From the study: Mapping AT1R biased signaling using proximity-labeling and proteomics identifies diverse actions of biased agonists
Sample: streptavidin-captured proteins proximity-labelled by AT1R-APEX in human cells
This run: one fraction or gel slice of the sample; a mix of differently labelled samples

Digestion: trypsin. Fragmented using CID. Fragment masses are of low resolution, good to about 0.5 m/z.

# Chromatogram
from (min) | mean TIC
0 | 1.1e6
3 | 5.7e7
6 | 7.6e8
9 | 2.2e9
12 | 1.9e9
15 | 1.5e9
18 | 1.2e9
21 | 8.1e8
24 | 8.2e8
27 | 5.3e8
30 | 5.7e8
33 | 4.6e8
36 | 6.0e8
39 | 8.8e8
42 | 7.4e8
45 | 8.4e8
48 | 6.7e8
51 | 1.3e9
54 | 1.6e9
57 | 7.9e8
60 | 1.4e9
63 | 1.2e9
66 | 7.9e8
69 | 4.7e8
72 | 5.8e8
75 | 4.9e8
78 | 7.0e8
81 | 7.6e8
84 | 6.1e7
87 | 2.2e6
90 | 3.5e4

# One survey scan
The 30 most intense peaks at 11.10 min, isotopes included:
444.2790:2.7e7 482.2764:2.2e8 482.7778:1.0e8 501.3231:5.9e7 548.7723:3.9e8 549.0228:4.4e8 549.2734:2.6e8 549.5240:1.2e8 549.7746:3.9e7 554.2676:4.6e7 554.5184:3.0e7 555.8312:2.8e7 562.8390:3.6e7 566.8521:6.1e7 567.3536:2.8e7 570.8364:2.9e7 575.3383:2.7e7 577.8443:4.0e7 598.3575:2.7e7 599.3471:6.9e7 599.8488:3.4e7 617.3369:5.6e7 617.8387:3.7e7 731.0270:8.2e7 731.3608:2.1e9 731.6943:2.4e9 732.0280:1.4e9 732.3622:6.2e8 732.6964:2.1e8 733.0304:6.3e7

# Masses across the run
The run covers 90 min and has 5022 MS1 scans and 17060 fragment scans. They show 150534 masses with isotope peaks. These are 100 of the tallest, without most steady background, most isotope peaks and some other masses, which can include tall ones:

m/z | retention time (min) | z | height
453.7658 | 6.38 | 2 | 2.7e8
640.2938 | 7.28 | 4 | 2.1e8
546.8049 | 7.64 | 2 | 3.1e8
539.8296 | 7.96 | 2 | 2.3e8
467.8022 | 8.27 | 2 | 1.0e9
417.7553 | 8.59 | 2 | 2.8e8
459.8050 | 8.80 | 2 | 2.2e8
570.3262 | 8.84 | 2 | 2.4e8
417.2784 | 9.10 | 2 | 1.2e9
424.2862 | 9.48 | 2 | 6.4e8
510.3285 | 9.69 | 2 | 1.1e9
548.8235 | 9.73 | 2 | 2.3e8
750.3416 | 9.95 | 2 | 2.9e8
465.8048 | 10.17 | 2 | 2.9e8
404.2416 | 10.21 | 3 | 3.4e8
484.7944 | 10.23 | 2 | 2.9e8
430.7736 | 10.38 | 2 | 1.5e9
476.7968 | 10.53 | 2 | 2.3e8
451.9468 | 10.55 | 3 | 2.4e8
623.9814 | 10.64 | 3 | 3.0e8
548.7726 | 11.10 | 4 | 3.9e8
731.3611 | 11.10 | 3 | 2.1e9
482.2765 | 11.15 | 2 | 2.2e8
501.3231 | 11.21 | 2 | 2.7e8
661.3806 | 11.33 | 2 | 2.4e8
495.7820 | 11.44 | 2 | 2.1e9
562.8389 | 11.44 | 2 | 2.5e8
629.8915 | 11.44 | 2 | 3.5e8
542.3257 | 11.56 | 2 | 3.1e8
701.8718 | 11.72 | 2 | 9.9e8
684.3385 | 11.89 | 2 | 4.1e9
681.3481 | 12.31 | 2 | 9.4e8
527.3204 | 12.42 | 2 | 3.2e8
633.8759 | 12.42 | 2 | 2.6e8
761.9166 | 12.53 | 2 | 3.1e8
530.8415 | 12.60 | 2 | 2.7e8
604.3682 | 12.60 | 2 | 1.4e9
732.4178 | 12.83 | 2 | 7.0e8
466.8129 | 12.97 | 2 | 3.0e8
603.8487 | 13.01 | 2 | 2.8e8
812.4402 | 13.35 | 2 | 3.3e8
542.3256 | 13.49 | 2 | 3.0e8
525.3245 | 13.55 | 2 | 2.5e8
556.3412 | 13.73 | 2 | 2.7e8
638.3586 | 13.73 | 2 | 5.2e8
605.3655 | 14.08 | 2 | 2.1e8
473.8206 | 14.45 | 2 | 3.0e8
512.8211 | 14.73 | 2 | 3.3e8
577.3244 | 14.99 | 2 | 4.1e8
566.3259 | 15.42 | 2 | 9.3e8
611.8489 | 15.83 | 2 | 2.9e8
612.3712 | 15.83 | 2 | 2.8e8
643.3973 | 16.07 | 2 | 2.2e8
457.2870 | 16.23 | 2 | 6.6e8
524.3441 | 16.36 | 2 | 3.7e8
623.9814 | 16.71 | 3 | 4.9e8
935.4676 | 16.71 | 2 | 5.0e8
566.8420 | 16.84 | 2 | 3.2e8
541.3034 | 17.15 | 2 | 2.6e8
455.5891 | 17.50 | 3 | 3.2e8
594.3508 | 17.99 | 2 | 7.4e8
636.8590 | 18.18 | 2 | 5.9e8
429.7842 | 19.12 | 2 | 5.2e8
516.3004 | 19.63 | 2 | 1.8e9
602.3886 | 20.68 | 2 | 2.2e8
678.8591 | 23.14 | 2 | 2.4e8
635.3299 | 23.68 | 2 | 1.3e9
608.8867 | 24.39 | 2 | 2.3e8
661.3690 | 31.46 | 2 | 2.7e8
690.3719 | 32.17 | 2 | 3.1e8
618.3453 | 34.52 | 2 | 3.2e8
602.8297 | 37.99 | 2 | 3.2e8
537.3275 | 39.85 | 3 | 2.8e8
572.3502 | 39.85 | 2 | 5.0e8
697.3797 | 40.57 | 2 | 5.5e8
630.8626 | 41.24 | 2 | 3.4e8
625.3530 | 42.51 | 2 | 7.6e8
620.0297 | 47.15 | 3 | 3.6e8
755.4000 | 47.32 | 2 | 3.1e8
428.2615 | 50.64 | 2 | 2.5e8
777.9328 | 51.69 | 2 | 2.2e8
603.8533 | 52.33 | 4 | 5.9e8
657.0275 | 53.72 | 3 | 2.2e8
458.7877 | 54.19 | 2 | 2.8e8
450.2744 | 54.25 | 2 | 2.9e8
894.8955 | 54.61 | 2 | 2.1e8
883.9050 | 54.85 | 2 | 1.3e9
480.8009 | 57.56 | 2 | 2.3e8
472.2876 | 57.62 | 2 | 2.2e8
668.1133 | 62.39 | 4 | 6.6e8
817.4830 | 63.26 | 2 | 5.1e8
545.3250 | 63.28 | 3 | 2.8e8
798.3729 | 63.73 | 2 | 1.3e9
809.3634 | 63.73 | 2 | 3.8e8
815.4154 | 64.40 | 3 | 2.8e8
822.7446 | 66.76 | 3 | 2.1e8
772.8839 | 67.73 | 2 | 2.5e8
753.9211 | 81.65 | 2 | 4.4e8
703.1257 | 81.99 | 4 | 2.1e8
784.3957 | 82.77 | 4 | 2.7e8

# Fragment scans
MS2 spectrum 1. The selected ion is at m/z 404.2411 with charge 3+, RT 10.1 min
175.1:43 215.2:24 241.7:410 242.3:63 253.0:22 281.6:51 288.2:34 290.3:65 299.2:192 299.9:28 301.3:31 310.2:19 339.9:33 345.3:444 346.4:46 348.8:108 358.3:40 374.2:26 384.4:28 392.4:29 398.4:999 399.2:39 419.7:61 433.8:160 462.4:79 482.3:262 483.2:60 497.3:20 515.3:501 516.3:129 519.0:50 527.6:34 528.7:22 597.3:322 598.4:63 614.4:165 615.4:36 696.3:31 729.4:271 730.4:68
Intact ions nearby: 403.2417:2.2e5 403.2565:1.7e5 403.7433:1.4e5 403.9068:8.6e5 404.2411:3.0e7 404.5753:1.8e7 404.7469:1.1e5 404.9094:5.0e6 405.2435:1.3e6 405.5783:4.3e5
Top hit: (tmt)-ATLVDHGIR
P(correct): 99%
Protein: Acetyl-CoA carboxylase 1 (ACACA, Q13085)
Annotation: 175.1 is y1, 241.7 is y4++, 288.2 is y2, 301.3 is b1, 345.3 is y3, 348.8 is y6++, 374.2 is a2, 398.4 is prec-H2O+++, 433.8 is b6++, 462.4 is b7++, 482.3 is y4, 483.2 is y4 13C, 497.3 is b3-H2O, 515.3 is b3, 516.3 is b3 13C, 519.0 is b8++, 597.3 is y5, 598.4 is y5 13C, 614.4 is b4, 615.4 is b4 13C, 696.3 is y6, 729.4 is b5, 730.4 is b5 13C

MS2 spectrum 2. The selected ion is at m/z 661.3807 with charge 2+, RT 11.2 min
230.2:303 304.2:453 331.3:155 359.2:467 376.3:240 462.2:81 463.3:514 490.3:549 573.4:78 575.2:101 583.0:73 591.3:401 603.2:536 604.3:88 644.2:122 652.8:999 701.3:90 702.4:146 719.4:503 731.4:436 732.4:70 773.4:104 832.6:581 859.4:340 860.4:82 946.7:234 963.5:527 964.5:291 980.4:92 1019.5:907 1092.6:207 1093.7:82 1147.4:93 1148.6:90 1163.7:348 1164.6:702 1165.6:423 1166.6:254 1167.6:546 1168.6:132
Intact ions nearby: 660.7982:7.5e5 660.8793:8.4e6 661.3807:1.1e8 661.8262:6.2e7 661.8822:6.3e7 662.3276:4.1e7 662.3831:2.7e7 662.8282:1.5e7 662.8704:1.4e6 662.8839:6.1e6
Top hit: (tmt)-EMLQQSK(tmt)
P(correct): 99%
Protein: Heat shock protein HSP 90-alpha (HSP90AA1, P07900) (or a close relative)
Annotation: 331.3 is a1, 359.2 is b1, 376.3 is y1, 462.2 is a2, 463.3 is y2, 490.3 is b2, 573.4 is y3-H2O, 575.2 is a3, 591.3 is y3, 603.2 is b3, 604.3 is b3 13C, 652.8 is prec-H2O++, 701.3 is y4-H2O, 702.4 is y4-NH3, 719.4 is y4, 731.4 is b4, 732.4 is b4 13C, 832.6 is y5, 859.4 is b5, 860.4 is b5 13C, 946.7 is b6 or y6-NH3, 963.5 is y6, 964.5 is y6 13C

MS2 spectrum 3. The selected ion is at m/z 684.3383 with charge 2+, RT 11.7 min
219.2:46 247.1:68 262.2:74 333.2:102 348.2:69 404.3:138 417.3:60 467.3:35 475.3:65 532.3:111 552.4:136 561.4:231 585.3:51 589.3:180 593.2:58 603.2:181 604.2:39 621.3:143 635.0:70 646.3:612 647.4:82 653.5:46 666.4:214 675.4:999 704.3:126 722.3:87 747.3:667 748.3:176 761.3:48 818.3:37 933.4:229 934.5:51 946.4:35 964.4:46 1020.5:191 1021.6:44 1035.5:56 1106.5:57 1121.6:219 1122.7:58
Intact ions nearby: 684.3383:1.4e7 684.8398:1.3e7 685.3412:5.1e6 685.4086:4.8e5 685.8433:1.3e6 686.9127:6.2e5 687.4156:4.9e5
Top hit: VFTSWTGGGAAASR
P(correct): 99%
Protein: Protease 1 (P15636, Achromobacter lyticus), a common contaminant
Annotation: 219.2 is a2, 247.1 is b2, 262.2 is y2, 333.2 is y3, 348.2 is b3, 404.3 is y4, 417.3 is b4-H2O, 467.3 is y10++, 475.3 is y5, 532.3 is y6, 552.4 is y12-H2O++, 561.4 is y12++, 589.3 is y7, 593.2 is a5, 603.2 is b5-H2O, 621.3 is b5, 635.0 is y13++, 646.3 is y8, 647.4 is y8 13C, 675.4 is prec-H2O++, 704.3 is b6-H2O, 722.3 is b6, 747.3 is y9, 748.3 is y9 13C, 761.3 is b7-H2O, 818.3 is b8-H2O, 933.4 is y10, 934.5 is y10 13C, 946.4 is b10-H2O, 964.4 is b10, 1020.5 is y11, 1021.6 is y11 13C, 1035.5 is b11, 1106.5 is b12, 1121.6 is y12, 1122.7 is y12 13C

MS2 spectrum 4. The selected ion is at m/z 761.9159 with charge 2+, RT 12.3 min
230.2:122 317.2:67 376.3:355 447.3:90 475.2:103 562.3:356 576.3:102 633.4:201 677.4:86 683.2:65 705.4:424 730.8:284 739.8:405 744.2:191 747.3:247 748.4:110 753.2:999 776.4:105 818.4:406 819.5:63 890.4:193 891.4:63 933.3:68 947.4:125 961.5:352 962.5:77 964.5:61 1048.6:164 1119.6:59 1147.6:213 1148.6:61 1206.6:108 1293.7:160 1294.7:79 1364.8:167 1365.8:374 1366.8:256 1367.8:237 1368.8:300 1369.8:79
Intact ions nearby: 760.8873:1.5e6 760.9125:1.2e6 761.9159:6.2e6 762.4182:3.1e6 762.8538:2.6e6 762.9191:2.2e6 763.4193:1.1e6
Top hit: (tmt)-SGTTEANAWK(tmt)
P(correct): 99%
Protein: Streptavidin (P22629, Streptomyces avidinii), a common contaminant
Annotation: 317.2 is b1, 376.3 is y1, 447.3 is a3, 475.2 is b3, 562.3 is y2, 576.3 is b4, 633.4 is y3, 677.4 is a5, 705.4 is b5, 747.3 is y4, 748.4 is y4 13C, 753.2 is prec-H2O++, 776.4 is b6, 818.4 is y5, 819.5 is y5 13C, 890.4 is b7, 891.4 is b7 13C, 933.3 is a8, 947.4 is y6, 961.5 is b8, 962.5 is b8 13C, 1048.6 is y7, 1119.6 is a9, 1147.6 is b9, 1148.6 is b9 13C, 1206.6 is y9

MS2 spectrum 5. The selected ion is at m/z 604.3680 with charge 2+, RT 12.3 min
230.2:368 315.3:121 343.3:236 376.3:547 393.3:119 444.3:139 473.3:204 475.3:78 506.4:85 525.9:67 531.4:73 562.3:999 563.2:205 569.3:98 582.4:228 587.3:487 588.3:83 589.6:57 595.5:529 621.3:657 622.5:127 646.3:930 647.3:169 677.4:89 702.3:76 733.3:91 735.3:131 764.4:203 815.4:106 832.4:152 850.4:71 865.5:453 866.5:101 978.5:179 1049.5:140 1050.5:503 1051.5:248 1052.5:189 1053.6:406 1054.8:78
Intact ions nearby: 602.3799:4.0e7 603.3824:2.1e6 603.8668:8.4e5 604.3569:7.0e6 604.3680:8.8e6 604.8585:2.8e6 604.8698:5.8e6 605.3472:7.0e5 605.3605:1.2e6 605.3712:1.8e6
Top hit: (tmt)-LTSDSVK(tmt)
P(correct): 99%
Protein: Pyruvate carboxylase, mitochondrial (PC, P11498)
Annotation: 315.3 is a1, 343.3 is b1, 376.3 is y1, 444.3 is b2, 475.3 is y2, 531.4 is b3, 562.3 is y3, 563.2 is y3 13C, 595.5 is prec-H2O++, 646.3 is b4, 647.3 is b4 13C, 677.4 is y4, 733.3 is b5, 764.4 is y5, 832.4 is b6, 865.5 is y6, 866.5 is y6 13C

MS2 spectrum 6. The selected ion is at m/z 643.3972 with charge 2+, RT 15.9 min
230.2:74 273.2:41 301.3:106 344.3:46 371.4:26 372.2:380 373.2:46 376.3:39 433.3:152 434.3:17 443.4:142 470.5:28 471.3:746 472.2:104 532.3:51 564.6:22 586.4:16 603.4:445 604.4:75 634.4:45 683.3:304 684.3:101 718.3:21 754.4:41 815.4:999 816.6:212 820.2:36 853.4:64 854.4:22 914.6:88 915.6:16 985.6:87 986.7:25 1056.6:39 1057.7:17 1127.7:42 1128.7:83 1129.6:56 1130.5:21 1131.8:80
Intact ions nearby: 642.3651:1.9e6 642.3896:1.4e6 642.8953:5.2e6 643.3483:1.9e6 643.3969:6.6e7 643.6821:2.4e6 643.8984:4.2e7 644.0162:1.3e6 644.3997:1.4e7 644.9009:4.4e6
Top hit: (tmt)-AAVPDAVGK(tmt)
P(correct): 99%
Protein: Sodium/potassium-transporting ATPase subunit alpha-1 (ATP1A1, P05023) (or a close relative)
Annotation: 273.2 is a1, 301.3 is b1, 344.3 is a2, 372.2 is b2, 373.2 is b2 13C, 376.3 is y1, 433.3 is y2, 434.3 is y2 13C, 443.4 is a3, 471.3 is b3, 472.2 is b3 13C, 532.3 is y3, 586.4 is y4-NH3, 603.4 is y4, 604.4 is y4 13C, 634.4 is prec-H2O++, 683.3 is b5, 684.3 is b5 13C, 718.3 is y5, 754.4 is b6, 815.4 is y6, 816.6 is y6 13C, 853.4 is b7, 854.4 is b7 13C, 914.6 is y7, 915.6 is y7 13C, 985.6 is y8, 986.7 is y8 13C

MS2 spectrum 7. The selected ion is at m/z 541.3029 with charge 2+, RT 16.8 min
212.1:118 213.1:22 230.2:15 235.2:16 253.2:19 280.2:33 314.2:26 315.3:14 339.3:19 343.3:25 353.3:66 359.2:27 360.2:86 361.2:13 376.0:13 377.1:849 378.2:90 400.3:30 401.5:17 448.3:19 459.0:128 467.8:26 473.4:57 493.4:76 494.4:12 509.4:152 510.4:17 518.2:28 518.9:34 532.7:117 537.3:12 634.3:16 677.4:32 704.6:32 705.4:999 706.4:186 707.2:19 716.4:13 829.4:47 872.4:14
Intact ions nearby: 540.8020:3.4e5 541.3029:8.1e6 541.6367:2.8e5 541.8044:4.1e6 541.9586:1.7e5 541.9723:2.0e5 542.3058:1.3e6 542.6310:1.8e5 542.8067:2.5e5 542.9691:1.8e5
Top hit: (tmt)-IGHPAPNF
P(correct): 99%
Protein: Peroxiredoxin-1 (PRDX1, Q06830)
Annotation: 280.2 is y2, 343.3 is b1, 353.3 is b5++, 359.2 is y3-H2O, 360.2 is y3-NH3, 361.2 is y3-NH3 13C, 377.1 is y3, 378.2 is y3 13C, 400.3 is b2, 459.0 is b7++, 509.4 is a3, 532.7 is prec-H2O++, 677.4 is a5, 705.4 is b5, 706.4 is b5 13C

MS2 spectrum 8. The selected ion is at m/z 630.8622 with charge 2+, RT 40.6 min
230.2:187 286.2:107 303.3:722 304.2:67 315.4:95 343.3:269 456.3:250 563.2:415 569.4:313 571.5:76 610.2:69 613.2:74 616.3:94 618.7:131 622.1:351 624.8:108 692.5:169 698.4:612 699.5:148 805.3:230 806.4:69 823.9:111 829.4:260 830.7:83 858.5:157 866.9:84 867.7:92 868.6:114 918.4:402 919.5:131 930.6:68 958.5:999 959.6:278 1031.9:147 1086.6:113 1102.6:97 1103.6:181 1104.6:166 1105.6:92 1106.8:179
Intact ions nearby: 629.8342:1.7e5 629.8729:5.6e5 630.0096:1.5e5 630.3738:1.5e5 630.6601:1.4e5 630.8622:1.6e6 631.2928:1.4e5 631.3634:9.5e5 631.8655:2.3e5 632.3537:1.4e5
Top hit: (tmt)-LLIEMEQR
P(correct): 99%
Protein: Creatine kinase B-type (CKB, P12277)
Annotation: 303.3 is y2, 343.3 is b1, 456.3 is b2, 563.2 is y4, 569.4 is b3, 622.1 is prec-H2O++, 698.4 is b4, 699.5 is b4 13C, 805.3 is y6, 806.4 is y6 13C, 829.4 is b5, 918.4 is y7, 919.5 is y7 13C, 930.6 is a6, 958.5 is b6, 959.6 is b6 13C, 1086.6 is b7

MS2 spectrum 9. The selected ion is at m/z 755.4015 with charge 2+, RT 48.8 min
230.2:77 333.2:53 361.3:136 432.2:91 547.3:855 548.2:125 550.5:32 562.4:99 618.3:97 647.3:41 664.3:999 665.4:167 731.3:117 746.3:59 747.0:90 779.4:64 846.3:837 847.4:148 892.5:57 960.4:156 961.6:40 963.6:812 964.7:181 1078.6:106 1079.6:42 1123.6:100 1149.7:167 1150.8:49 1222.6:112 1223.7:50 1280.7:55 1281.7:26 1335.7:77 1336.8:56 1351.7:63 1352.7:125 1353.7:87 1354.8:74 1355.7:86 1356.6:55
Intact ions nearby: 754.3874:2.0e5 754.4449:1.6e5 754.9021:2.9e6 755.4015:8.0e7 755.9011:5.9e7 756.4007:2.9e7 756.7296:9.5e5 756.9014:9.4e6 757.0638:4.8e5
Top hit: (tmt)-MADALDNYVIR
P(correct): 99%
Protein: Propionyl-CoA carboxylase alpha chain, mitochondrial (PCCA, P05165)
Annotation: 333.2 is a1, 361.3 is b1, 432.2 is b2, 547.3 is b3, 548.2 is b3 13C, 550.5 is y4, 618.3 is b4, 647.3 is y5-NH3, 664.3 is y5, 665.4 is y5 13C, 731.3 is b5, 746.3 is prec-H2O++, 779.4 is y6, 846.3 is b6, 847.4 is b6 13C, 892.5 is y7, 960.4 is b7, 961.6 is b7 13C, 963.6 is y8, 964.7 is y8 13C, 1078.6 is y9, 1079.6 is y9 13C, 1123.6 is b8, 1149.7 is y10, 1150.8 is y10 13C, 1222.6 is b9, 1223.7 is b9 13C, 1335.7 is b10, 1336.8 is b10 13C

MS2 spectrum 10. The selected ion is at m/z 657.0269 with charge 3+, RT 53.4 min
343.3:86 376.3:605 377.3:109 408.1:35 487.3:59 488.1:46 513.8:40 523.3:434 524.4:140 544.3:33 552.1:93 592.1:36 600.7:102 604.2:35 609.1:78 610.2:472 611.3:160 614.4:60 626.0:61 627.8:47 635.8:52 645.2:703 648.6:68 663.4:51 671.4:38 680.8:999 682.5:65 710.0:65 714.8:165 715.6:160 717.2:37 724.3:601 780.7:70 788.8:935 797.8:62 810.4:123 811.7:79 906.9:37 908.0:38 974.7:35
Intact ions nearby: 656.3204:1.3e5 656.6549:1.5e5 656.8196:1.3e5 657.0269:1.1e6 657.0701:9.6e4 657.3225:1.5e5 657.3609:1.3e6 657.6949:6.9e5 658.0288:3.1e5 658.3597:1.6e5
Top hit: (tmt)-LPSSPVYEDAASFK(tmt)
P(correct): 90%
Protein: Src substrate cortactin (CTTN, Q14247)
Annotation: 343.3 is b1, 376.3 is y1, 377.3 is y1 13C, 487.3 is b7++, 523.3 is y2, 524.4 is y2 13C, 552.1 is b8++, 600.7 is b9-H2O++ or b9-NH3++, 610.2 is y3, 611.3 is y3 13C, 614.4 is b4, 635.8 is b10-H2O++, 645.2 is b10++, 663.4 is y4-H2O, 671.4 is b11-H2O++, 680.8 is b11++, 714.8 is b12-H2O++, 724.3 is b12++, 810.4 is b6

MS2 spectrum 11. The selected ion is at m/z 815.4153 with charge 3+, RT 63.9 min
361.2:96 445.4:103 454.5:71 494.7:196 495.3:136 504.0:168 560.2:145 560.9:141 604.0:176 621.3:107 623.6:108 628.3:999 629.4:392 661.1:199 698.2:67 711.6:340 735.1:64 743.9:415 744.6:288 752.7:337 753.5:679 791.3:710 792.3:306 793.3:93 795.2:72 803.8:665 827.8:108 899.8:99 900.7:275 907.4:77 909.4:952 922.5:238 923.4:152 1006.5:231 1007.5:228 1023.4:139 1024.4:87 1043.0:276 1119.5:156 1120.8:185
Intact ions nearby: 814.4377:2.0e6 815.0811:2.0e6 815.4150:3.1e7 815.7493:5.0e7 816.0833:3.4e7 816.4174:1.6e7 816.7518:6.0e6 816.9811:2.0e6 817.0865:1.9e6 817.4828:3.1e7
Top hit: (tmt)-DLYANTVLSGGTTMYPGIADR
P(correct): 90%
Protein: Actin, cytoplasmic 2 (ACTG1, P63261) (or a close relative)
Annotation: 361.2 is y3, 454.5 is b6++, 560.2 is b8++, 604.0 is b9++, 621.3 is b3, 628.3 is y6, 629.4 is y6 13C, 661.1 is b11++, 711.6 is b12++, 791.3 is y7, 792.3 is y7 13C, 827.8 is b14++, 907.4 is b6, 909.4 is b15++, 922.5 is y8, 923.4 is y8 13C, 1006.5 is b7, 1023.4 is y9, 1024.4 is y9 13C, 1043.0 is b18++, 1119.5 is b8

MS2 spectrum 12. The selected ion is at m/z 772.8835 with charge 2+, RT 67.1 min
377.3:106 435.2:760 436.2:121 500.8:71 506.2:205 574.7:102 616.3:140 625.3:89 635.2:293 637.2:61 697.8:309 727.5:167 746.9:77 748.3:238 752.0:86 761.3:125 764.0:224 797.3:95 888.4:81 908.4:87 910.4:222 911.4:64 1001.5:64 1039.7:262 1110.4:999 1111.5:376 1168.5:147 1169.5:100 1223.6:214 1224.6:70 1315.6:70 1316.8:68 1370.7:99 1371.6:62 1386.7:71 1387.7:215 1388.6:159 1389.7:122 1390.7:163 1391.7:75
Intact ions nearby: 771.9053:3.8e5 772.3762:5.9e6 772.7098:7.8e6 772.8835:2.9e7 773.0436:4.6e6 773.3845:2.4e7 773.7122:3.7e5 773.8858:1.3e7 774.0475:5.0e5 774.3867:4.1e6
Top hit: (tmt)-FEELC(cam)SDLFR
P(correct): 99%
Protein: Heat shock 70 kDa protein 1A (HSPA1A, P0DMV8) (or a close relative)
Annotation: 377.3 is b1, 435.2 is y3, 436.2 is y3 13C, 506.2 is b2, 635.2 is b3, 637.2 is y5, 748.3 is b4, 764.0 is prec-H2O++, 797.3 is y6, 908.4 is b5, 910.4 is y7, 911.4 is y7 13C, 1110.4 is b7, 1111.5 is b7 13C, 1168.5 is y9, 1169.5 is y9 13C, 1223.6 is b8, 1224.6 is b8 13C, 1370.7 is b9, 1371.6 is b9 13C

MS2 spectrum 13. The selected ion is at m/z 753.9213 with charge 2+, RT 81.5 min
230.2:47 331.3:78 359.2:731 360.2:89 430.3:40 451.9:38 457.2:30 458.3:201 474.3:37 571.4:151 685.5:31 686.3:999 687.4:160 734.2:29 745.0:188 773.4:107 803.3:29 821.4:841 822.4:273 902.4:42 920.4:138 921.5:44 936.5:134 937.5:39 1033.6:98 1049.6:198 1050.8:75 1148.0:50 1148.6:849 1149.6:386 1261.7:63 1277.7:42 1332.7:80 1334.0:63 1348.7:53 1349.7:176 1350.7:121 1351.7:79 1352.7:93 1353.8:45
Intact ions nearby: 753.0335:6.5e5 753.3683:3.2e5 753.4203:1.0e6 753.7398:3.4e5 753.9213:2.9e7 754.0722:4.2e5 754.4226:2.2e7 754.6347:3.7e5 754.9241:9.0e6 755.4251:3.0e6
Top hit: (tmt)-EVLDSFLDLAR
P(correct): 99%
Protein: Neutral amino acid transporter B(0) (SLC1A5, Q15758)
Annotation: 331.3 is a1, 359.2 is y3 or b1, 430.3 is a2, 457.2 is y4-NH3, 458.3 is b2, 474.3 is y4, 571.4 is b3, 686.3 is b4, 687.4 is b4 13C, 745.0 is prec-H2O++, 773.4 is b5, 803.3 is y7-H2O, 821.4 is y7, 822.4 is y7 13C, 902.4 is b6-H2O, 920.4 is b6, 921.5 is b6 13C, 936.5 is y8, 937.5 is y8 13C, 1033.6 is b7, 1049.6 is y9, 1050.8 is y9 13C, 1148.6 is y10, 1149.6 is y10 13C, 1261.7 is b9, 1332.7 is b10

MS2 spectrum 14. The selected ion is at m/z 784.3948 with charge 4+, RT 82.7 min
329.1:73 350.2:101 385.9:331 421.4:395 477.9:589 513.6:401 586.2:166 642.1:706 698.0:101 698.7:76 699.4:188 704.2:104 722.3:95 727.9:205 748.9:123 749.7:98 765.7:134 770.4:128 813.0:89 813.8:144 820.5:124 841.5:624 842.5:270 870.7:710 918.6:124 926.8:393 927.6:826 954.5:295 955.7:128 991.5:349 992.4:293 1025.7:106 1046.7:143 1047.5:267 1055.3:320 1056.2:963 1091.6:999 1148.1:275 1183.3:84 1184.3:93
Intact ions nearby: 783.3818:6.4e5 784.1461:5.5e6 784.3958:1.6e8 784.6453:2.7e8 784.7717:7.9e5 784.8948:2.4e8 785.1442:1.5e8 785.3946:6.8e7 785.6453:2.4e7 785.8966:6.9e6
Top hit: (tmt)-VEQIAAIAQELNELDYYDSHNVNTR
P(correct): 99%
Protein: Alpha-actinin-4 (ACTN4, O43707)
Annotation: 329.1 is b1, 350.2 is b4++, 385.9 is b5++, 421.4 is b6++, 477.9 is b7++, 586.2 is b3 or y5-NH3, 642.1 is b10++, 699.4 is b4, 704.2 is y17+++, 722.3 is y6-H2O, 727.9 is y18+++, 748.9 is y12++, 770.4 is b5, 813.8 is y13++, 841.5 is b6, 842.5 is b6 13C, 870.7 is y14++, 926.8 is y15++, 954.5 is b7, 991.5 is y16++, 1025.7 is b8, 1055.3 is y17++, 1183.3 is y20++

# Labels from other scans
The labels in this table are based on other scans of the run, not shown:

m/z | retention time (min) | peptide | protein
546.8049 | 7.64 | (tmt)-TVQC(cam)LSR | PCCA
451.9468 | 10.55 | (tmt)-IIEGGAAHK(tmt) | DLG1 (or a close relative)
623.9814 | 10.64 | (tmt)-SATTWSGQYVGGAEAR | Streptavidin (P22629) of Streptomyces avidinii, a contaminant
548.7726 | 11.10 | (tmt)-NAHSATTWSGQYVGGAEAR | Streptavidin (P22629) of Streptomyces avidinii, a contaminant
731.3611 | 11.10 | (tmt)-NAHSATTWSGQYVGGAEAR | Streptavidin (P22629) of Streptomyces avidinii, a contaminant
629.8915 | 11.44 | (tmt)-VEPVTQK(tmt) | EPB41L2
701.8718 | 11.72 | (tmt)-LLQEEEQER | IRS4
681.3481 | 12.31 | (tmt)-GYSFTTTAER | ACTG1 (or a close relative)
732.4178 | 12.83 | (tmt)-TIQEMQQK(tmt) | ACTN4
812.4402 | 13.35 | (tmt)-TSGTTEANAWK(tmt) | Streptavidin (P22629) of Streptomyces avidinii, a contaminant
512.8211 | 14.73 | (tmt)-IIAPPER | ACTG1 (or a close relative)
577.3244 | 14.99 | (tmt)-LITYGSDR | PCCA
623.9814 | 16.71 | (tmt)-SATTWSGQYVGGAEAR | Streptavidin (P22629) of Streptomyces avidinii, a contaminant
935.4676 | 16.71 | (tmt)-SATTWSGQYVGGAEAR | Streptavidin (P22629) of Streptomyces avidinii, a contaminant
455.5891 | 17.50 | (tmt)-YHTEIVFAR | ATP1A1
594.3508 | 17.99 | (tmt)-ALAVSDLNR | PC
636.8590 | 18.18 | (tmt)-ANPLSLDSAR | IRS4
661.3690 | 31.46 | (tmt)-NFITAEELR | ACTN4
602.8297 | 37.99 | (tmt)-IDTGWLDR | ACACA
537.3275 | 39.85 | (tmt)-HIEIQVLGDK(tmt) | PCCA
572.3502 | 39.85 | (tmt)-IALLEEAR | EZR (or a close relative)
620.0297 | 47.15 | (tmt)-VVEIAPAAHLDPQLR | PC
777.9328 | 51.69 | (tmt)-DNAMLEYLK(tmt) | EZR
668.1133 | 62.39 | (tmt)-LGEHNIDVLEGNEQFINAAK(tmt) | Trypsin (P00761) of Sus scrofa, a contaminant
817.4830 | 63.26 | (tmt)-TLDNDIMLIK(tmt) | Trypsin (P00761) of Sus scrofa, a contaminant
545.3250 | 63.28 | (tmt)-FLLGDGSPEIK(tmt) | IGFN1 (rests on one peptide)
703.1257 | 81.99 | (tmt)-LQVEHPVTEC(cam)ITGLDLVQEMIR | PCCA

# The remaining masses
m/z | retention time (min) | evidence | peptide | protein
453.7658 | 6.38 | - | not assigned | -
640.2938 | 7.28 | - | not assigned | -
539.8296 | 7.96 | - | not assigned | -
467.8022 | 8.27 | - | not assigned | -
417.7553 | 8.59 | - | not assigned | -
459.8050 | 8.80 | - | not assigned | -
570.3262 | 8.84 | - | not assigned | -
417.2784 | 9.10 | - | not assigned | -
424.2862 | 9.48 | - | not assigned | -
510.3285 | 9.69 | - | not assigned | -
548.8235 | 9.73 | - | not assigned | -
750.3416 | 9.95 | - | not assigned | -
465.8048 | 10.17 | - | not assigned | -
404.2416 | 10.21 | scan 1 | (tmt)-ATLVDHGIR | ACACA
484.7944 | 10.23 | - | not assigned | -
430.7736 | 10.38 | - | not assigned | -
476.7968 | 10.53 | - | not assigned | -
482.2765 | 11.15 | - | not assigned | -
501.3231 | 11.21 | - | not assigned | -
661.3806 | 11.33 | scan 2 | (tmt)-EMLQQSK(tmt) | HSP90AA1 (or a close relative)
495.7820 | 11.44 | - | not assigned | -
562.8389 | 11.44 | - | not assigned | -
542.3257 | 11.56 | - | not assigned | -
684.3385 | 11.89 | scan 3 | VFTSWTGGGAAASR | Protease 1 (P15636) of Achromobacter lyticus, a contaminant
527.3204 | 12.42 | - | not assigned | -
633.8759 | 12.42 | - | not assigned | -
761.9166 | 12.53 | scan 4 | (tmt)-SGTTEANAWK(tmt) | Streptavidin (P22629) of Streptomyces avidinii, a contaminant
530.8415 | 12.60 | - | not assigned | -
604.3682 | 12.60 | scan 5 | (tmt)-LTSDSVK(tmt) | PC
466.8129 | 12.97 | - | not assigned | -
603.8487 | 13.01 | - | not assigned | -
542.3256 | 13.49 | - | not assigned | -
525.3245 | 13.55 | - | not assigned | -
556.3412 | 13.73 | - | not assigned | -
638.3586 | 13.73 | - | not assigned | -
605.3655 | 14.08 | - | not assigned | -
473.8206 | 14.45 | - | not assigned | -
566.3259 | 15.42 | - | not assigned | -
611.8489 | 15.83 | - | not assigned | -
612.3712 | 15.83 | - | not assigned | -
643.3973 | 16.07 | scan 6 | (tmt)-AAVPDAVGK(tmt) | ATP1A1 (or a close relative)
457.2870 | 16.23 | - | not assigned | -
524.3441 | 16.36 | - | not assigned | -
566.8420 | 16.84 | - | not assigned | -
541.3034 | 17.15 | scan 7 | (tmt)-IGHPAPNF | PRDX1
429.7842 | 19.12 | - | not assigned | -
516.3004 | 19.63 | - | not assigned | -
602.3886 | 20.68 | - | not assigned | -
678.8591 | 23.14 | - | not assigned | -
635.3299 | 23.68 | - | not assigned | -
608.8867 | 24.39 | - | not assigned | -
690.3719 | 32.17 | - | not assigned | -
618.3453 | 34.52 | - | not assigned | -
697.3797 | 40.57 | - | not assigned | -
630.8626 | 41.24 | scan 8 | (tmt)-LLIEMEQR | CKB
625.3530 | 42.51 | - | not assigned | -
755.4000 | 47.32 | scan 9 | (tmt)-MADALDNYVIR | PCCA
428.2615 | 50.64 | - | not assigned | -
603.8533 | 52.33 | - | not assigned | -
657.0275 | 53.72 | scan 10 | (tmt)-LPSSPVYEDAASFK(tmt) | CTTN
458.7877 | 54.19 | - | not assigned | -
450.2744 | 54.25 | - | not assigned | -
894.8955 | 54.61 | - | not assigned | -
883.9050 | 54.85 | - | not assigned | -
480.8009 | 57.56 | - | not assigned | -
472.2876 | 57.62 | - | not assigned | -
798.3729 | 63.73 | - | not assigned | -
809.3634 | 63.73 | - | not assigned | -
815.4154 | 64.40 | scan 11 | (tmt)-DLYANTVLSGGTTMYPGIADR | ACTG1 (or a close relative)
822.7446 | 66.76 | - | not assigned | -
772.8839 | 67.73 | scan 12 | (tmt)-FEELC(cam)SDLFR | HSPA1A (or a close relative)
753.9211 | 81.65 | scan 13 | (tmt)-EVLDSFLDLAR | SLC1A5
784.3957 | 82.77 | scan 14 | (tmt)-VEQIAAIAQELNELDYYDSHNVNTR | ACTN4

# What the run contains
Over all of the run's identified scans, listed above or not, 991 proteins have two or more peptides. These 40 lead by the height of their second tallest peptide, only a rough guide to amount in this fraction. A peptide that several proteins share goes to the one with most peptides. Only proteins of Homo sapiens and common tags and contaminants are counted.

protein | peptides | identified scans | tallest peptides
Pyruvate carboxylase, mitochondrial (PC, P11498) | 40 | 75 | 1.4e9 7.4e8 3.6e8
Insulin receptor substrate 4 (IRS4, O14654) | 36 | 66 | 9.9e8 5.9e8 1.9e8
Trypsin (P00761, Sus scrofa), a common contaminant | 11 | 43 | 6.6e8 5.1e8 2.1e8
Streptavidin (P22629, Streptomyces avidinii), a common contaminant | 21 | 85 | 2.1e9 5.0e8 3.3e8
Actin, cytoplasmic 2 (ACTG1, P63261) (or a close relative) | 33 | 73 | 9.4e8 3.3e8 2.8e8
Acetyl-CoA carboxylase 1 (ACACA, Q13085) | 47 | 81 | 3.4e8 3.2e8 2.0e8
Propionyl-CoA carboxylase alpha chain, mitochondrial (PCCA, P05165) | 42 | 137 | 4.1e8 3.1e8 3.1e8
Sodium/potassium-transporting ATPase subunit alpha-1 (ATP1A1, P05023) | 32 | 69 | 3.2e8 2.8e8 2.2e8
Alpha-actinin-4 (ACTN4, O43707) | 45 | 113 | 7.0e8 2.7e8 2.7e8
Ezrin (EZR, P15311) | 10 | 27 | 5.0e8 2.4e8 2.2e8
Peroxiredoxin-1 (PRDX1, Q06830) | 8 | 16 | 2.6e8 2.2e8 9.4e7
Src substrate cortactin (CTTN, Q14247) | 17 | 31 | 2.2e8 1.6e8 1.3e8
Lipolysis-stimulated lipoprotein receptor (LSR, Q86X29) | 17 | 26 | 2.0e8 1.6e8 8.0e7
Synaptosomal-associated protein 23 (SNAP23, O00161) | 11 | 21 | 1.7e8 1.6e8 8.7e7
Clathrin heavy chain 1 (CLTC, Q00610) | 45 | 61 | 2.1e8 1.4e8 4.6e7
Band 4.1-like protein 2 (EPB41L2, O43491) | 26 | 38 | 3.5e8 1.3e8 9.2e7
Heat shock 70 kDa protein 1A (HSPA1A, P0DMV8) | 21 | 35 | 2.5e8 1.3e8 1.1e8
Junction plakoglobin (JUP, P14923) | 14 | 30 | 1.9e8 1.3e8 1.1e8
Protease 1 (P15636, Achromobacter lyticus), a common contaminant | 17 | 35 | 4.1e9 1.2e8 8.5e7
Disks large homolog 1 (DLG1, Q12959) | 18 | 21 | 2.4e8 1.2e8 1.0e8
Heat shock protein HSP 90-alpha (HSP90AA1, P07900) | 17 | 28 | 2.4e8 1.0e8 5.9e7
Filamin-A (FLNA, P21333) | 56 | 71 | 1.5e8 8.3e7 6.3e7
Creatine kinase B-type (CKB, P12277) | 7 | 16 | 3.4e8 8.2e7 3.2e7
Integrin beta-1 (ITGB1, P05556) | 11 | 15 | 8.7e7 8.2e7 4.4e7
L-lactate dehydrogenase A chain (LDHA, P00338) | 5 | 9 | 1.8e8 7.9e7 9.1e6
Elongation factor 1-alpha 1 (EEF1A1, P68104) (or a close relative) | 6 | 11 | 1.1e8 7.7e7 3.1e7
Guanine nucleotide-binding protein G(s) subunit alpha isoforms short (GNAS, P63092) | 9 | 12 | 8.0e7 7.5e7 5.6e7
Filamin-B (FLNB, O75369) | 47 | 66 | 7.5e7 7.4e7 6.1e7
Neutral amino acid transporter B(0) (SLC1A5, Q15758) | 6 | 11 | 4.4e8 7.0e7 5.7e7
Cell division control protein 42 homolog (CDC42, P60953) | 4 | 7 | 1.6e8 7.0e7 3.9e7
Methylcrotonoyl-CoA carboxylase subunit alpha, mitochondrial (MCCC1, Q96RQ3) | 27 | 43 | 8.0e7 6.6e7 1.7e7
Calponin-3 (CNN3, Q15417) | 7 | 12 | 1.5e8 6.6e7 5.1e7
Eukaryotic translation initiation factor 4B (EIF4B, P23588) | 4 | 6 | 7.9e7 6.6e7 1.4e7
Ras GTPase-activating-like protein IQGAP1 (IQGAP1, P46940) | 23 | 36 | 1.1e8 6.2e7 6.0e7
Peripheral plasma membrane protein CASK (CASK, O14936) | 17 | 30 | 1.0e8 6.2e7 5.5e7
Transgelin-2 (TAGLN2, P37802) | 6 | 9 | 7.6e7 6.2e7 1.5e7
PDZ and LIM domain protein 1 (PDLIM1, O00151) | 9 | 10 | 6.5e7 6.0e7 2.0e7
Elongation factor 2 (EEF2, P13639) | 7 | 11 | 8.0e7 5.9e7 1.2e7
Plasma membrane calcium-transporting ATPase 1 (ATP2B1, P20020) | 15 | 26 | 1.0e8 5.8e7 4.4e7
Afadin (AFDN, P55196) | 27 | 50 | 1.1e8 5.6e7 4.7e7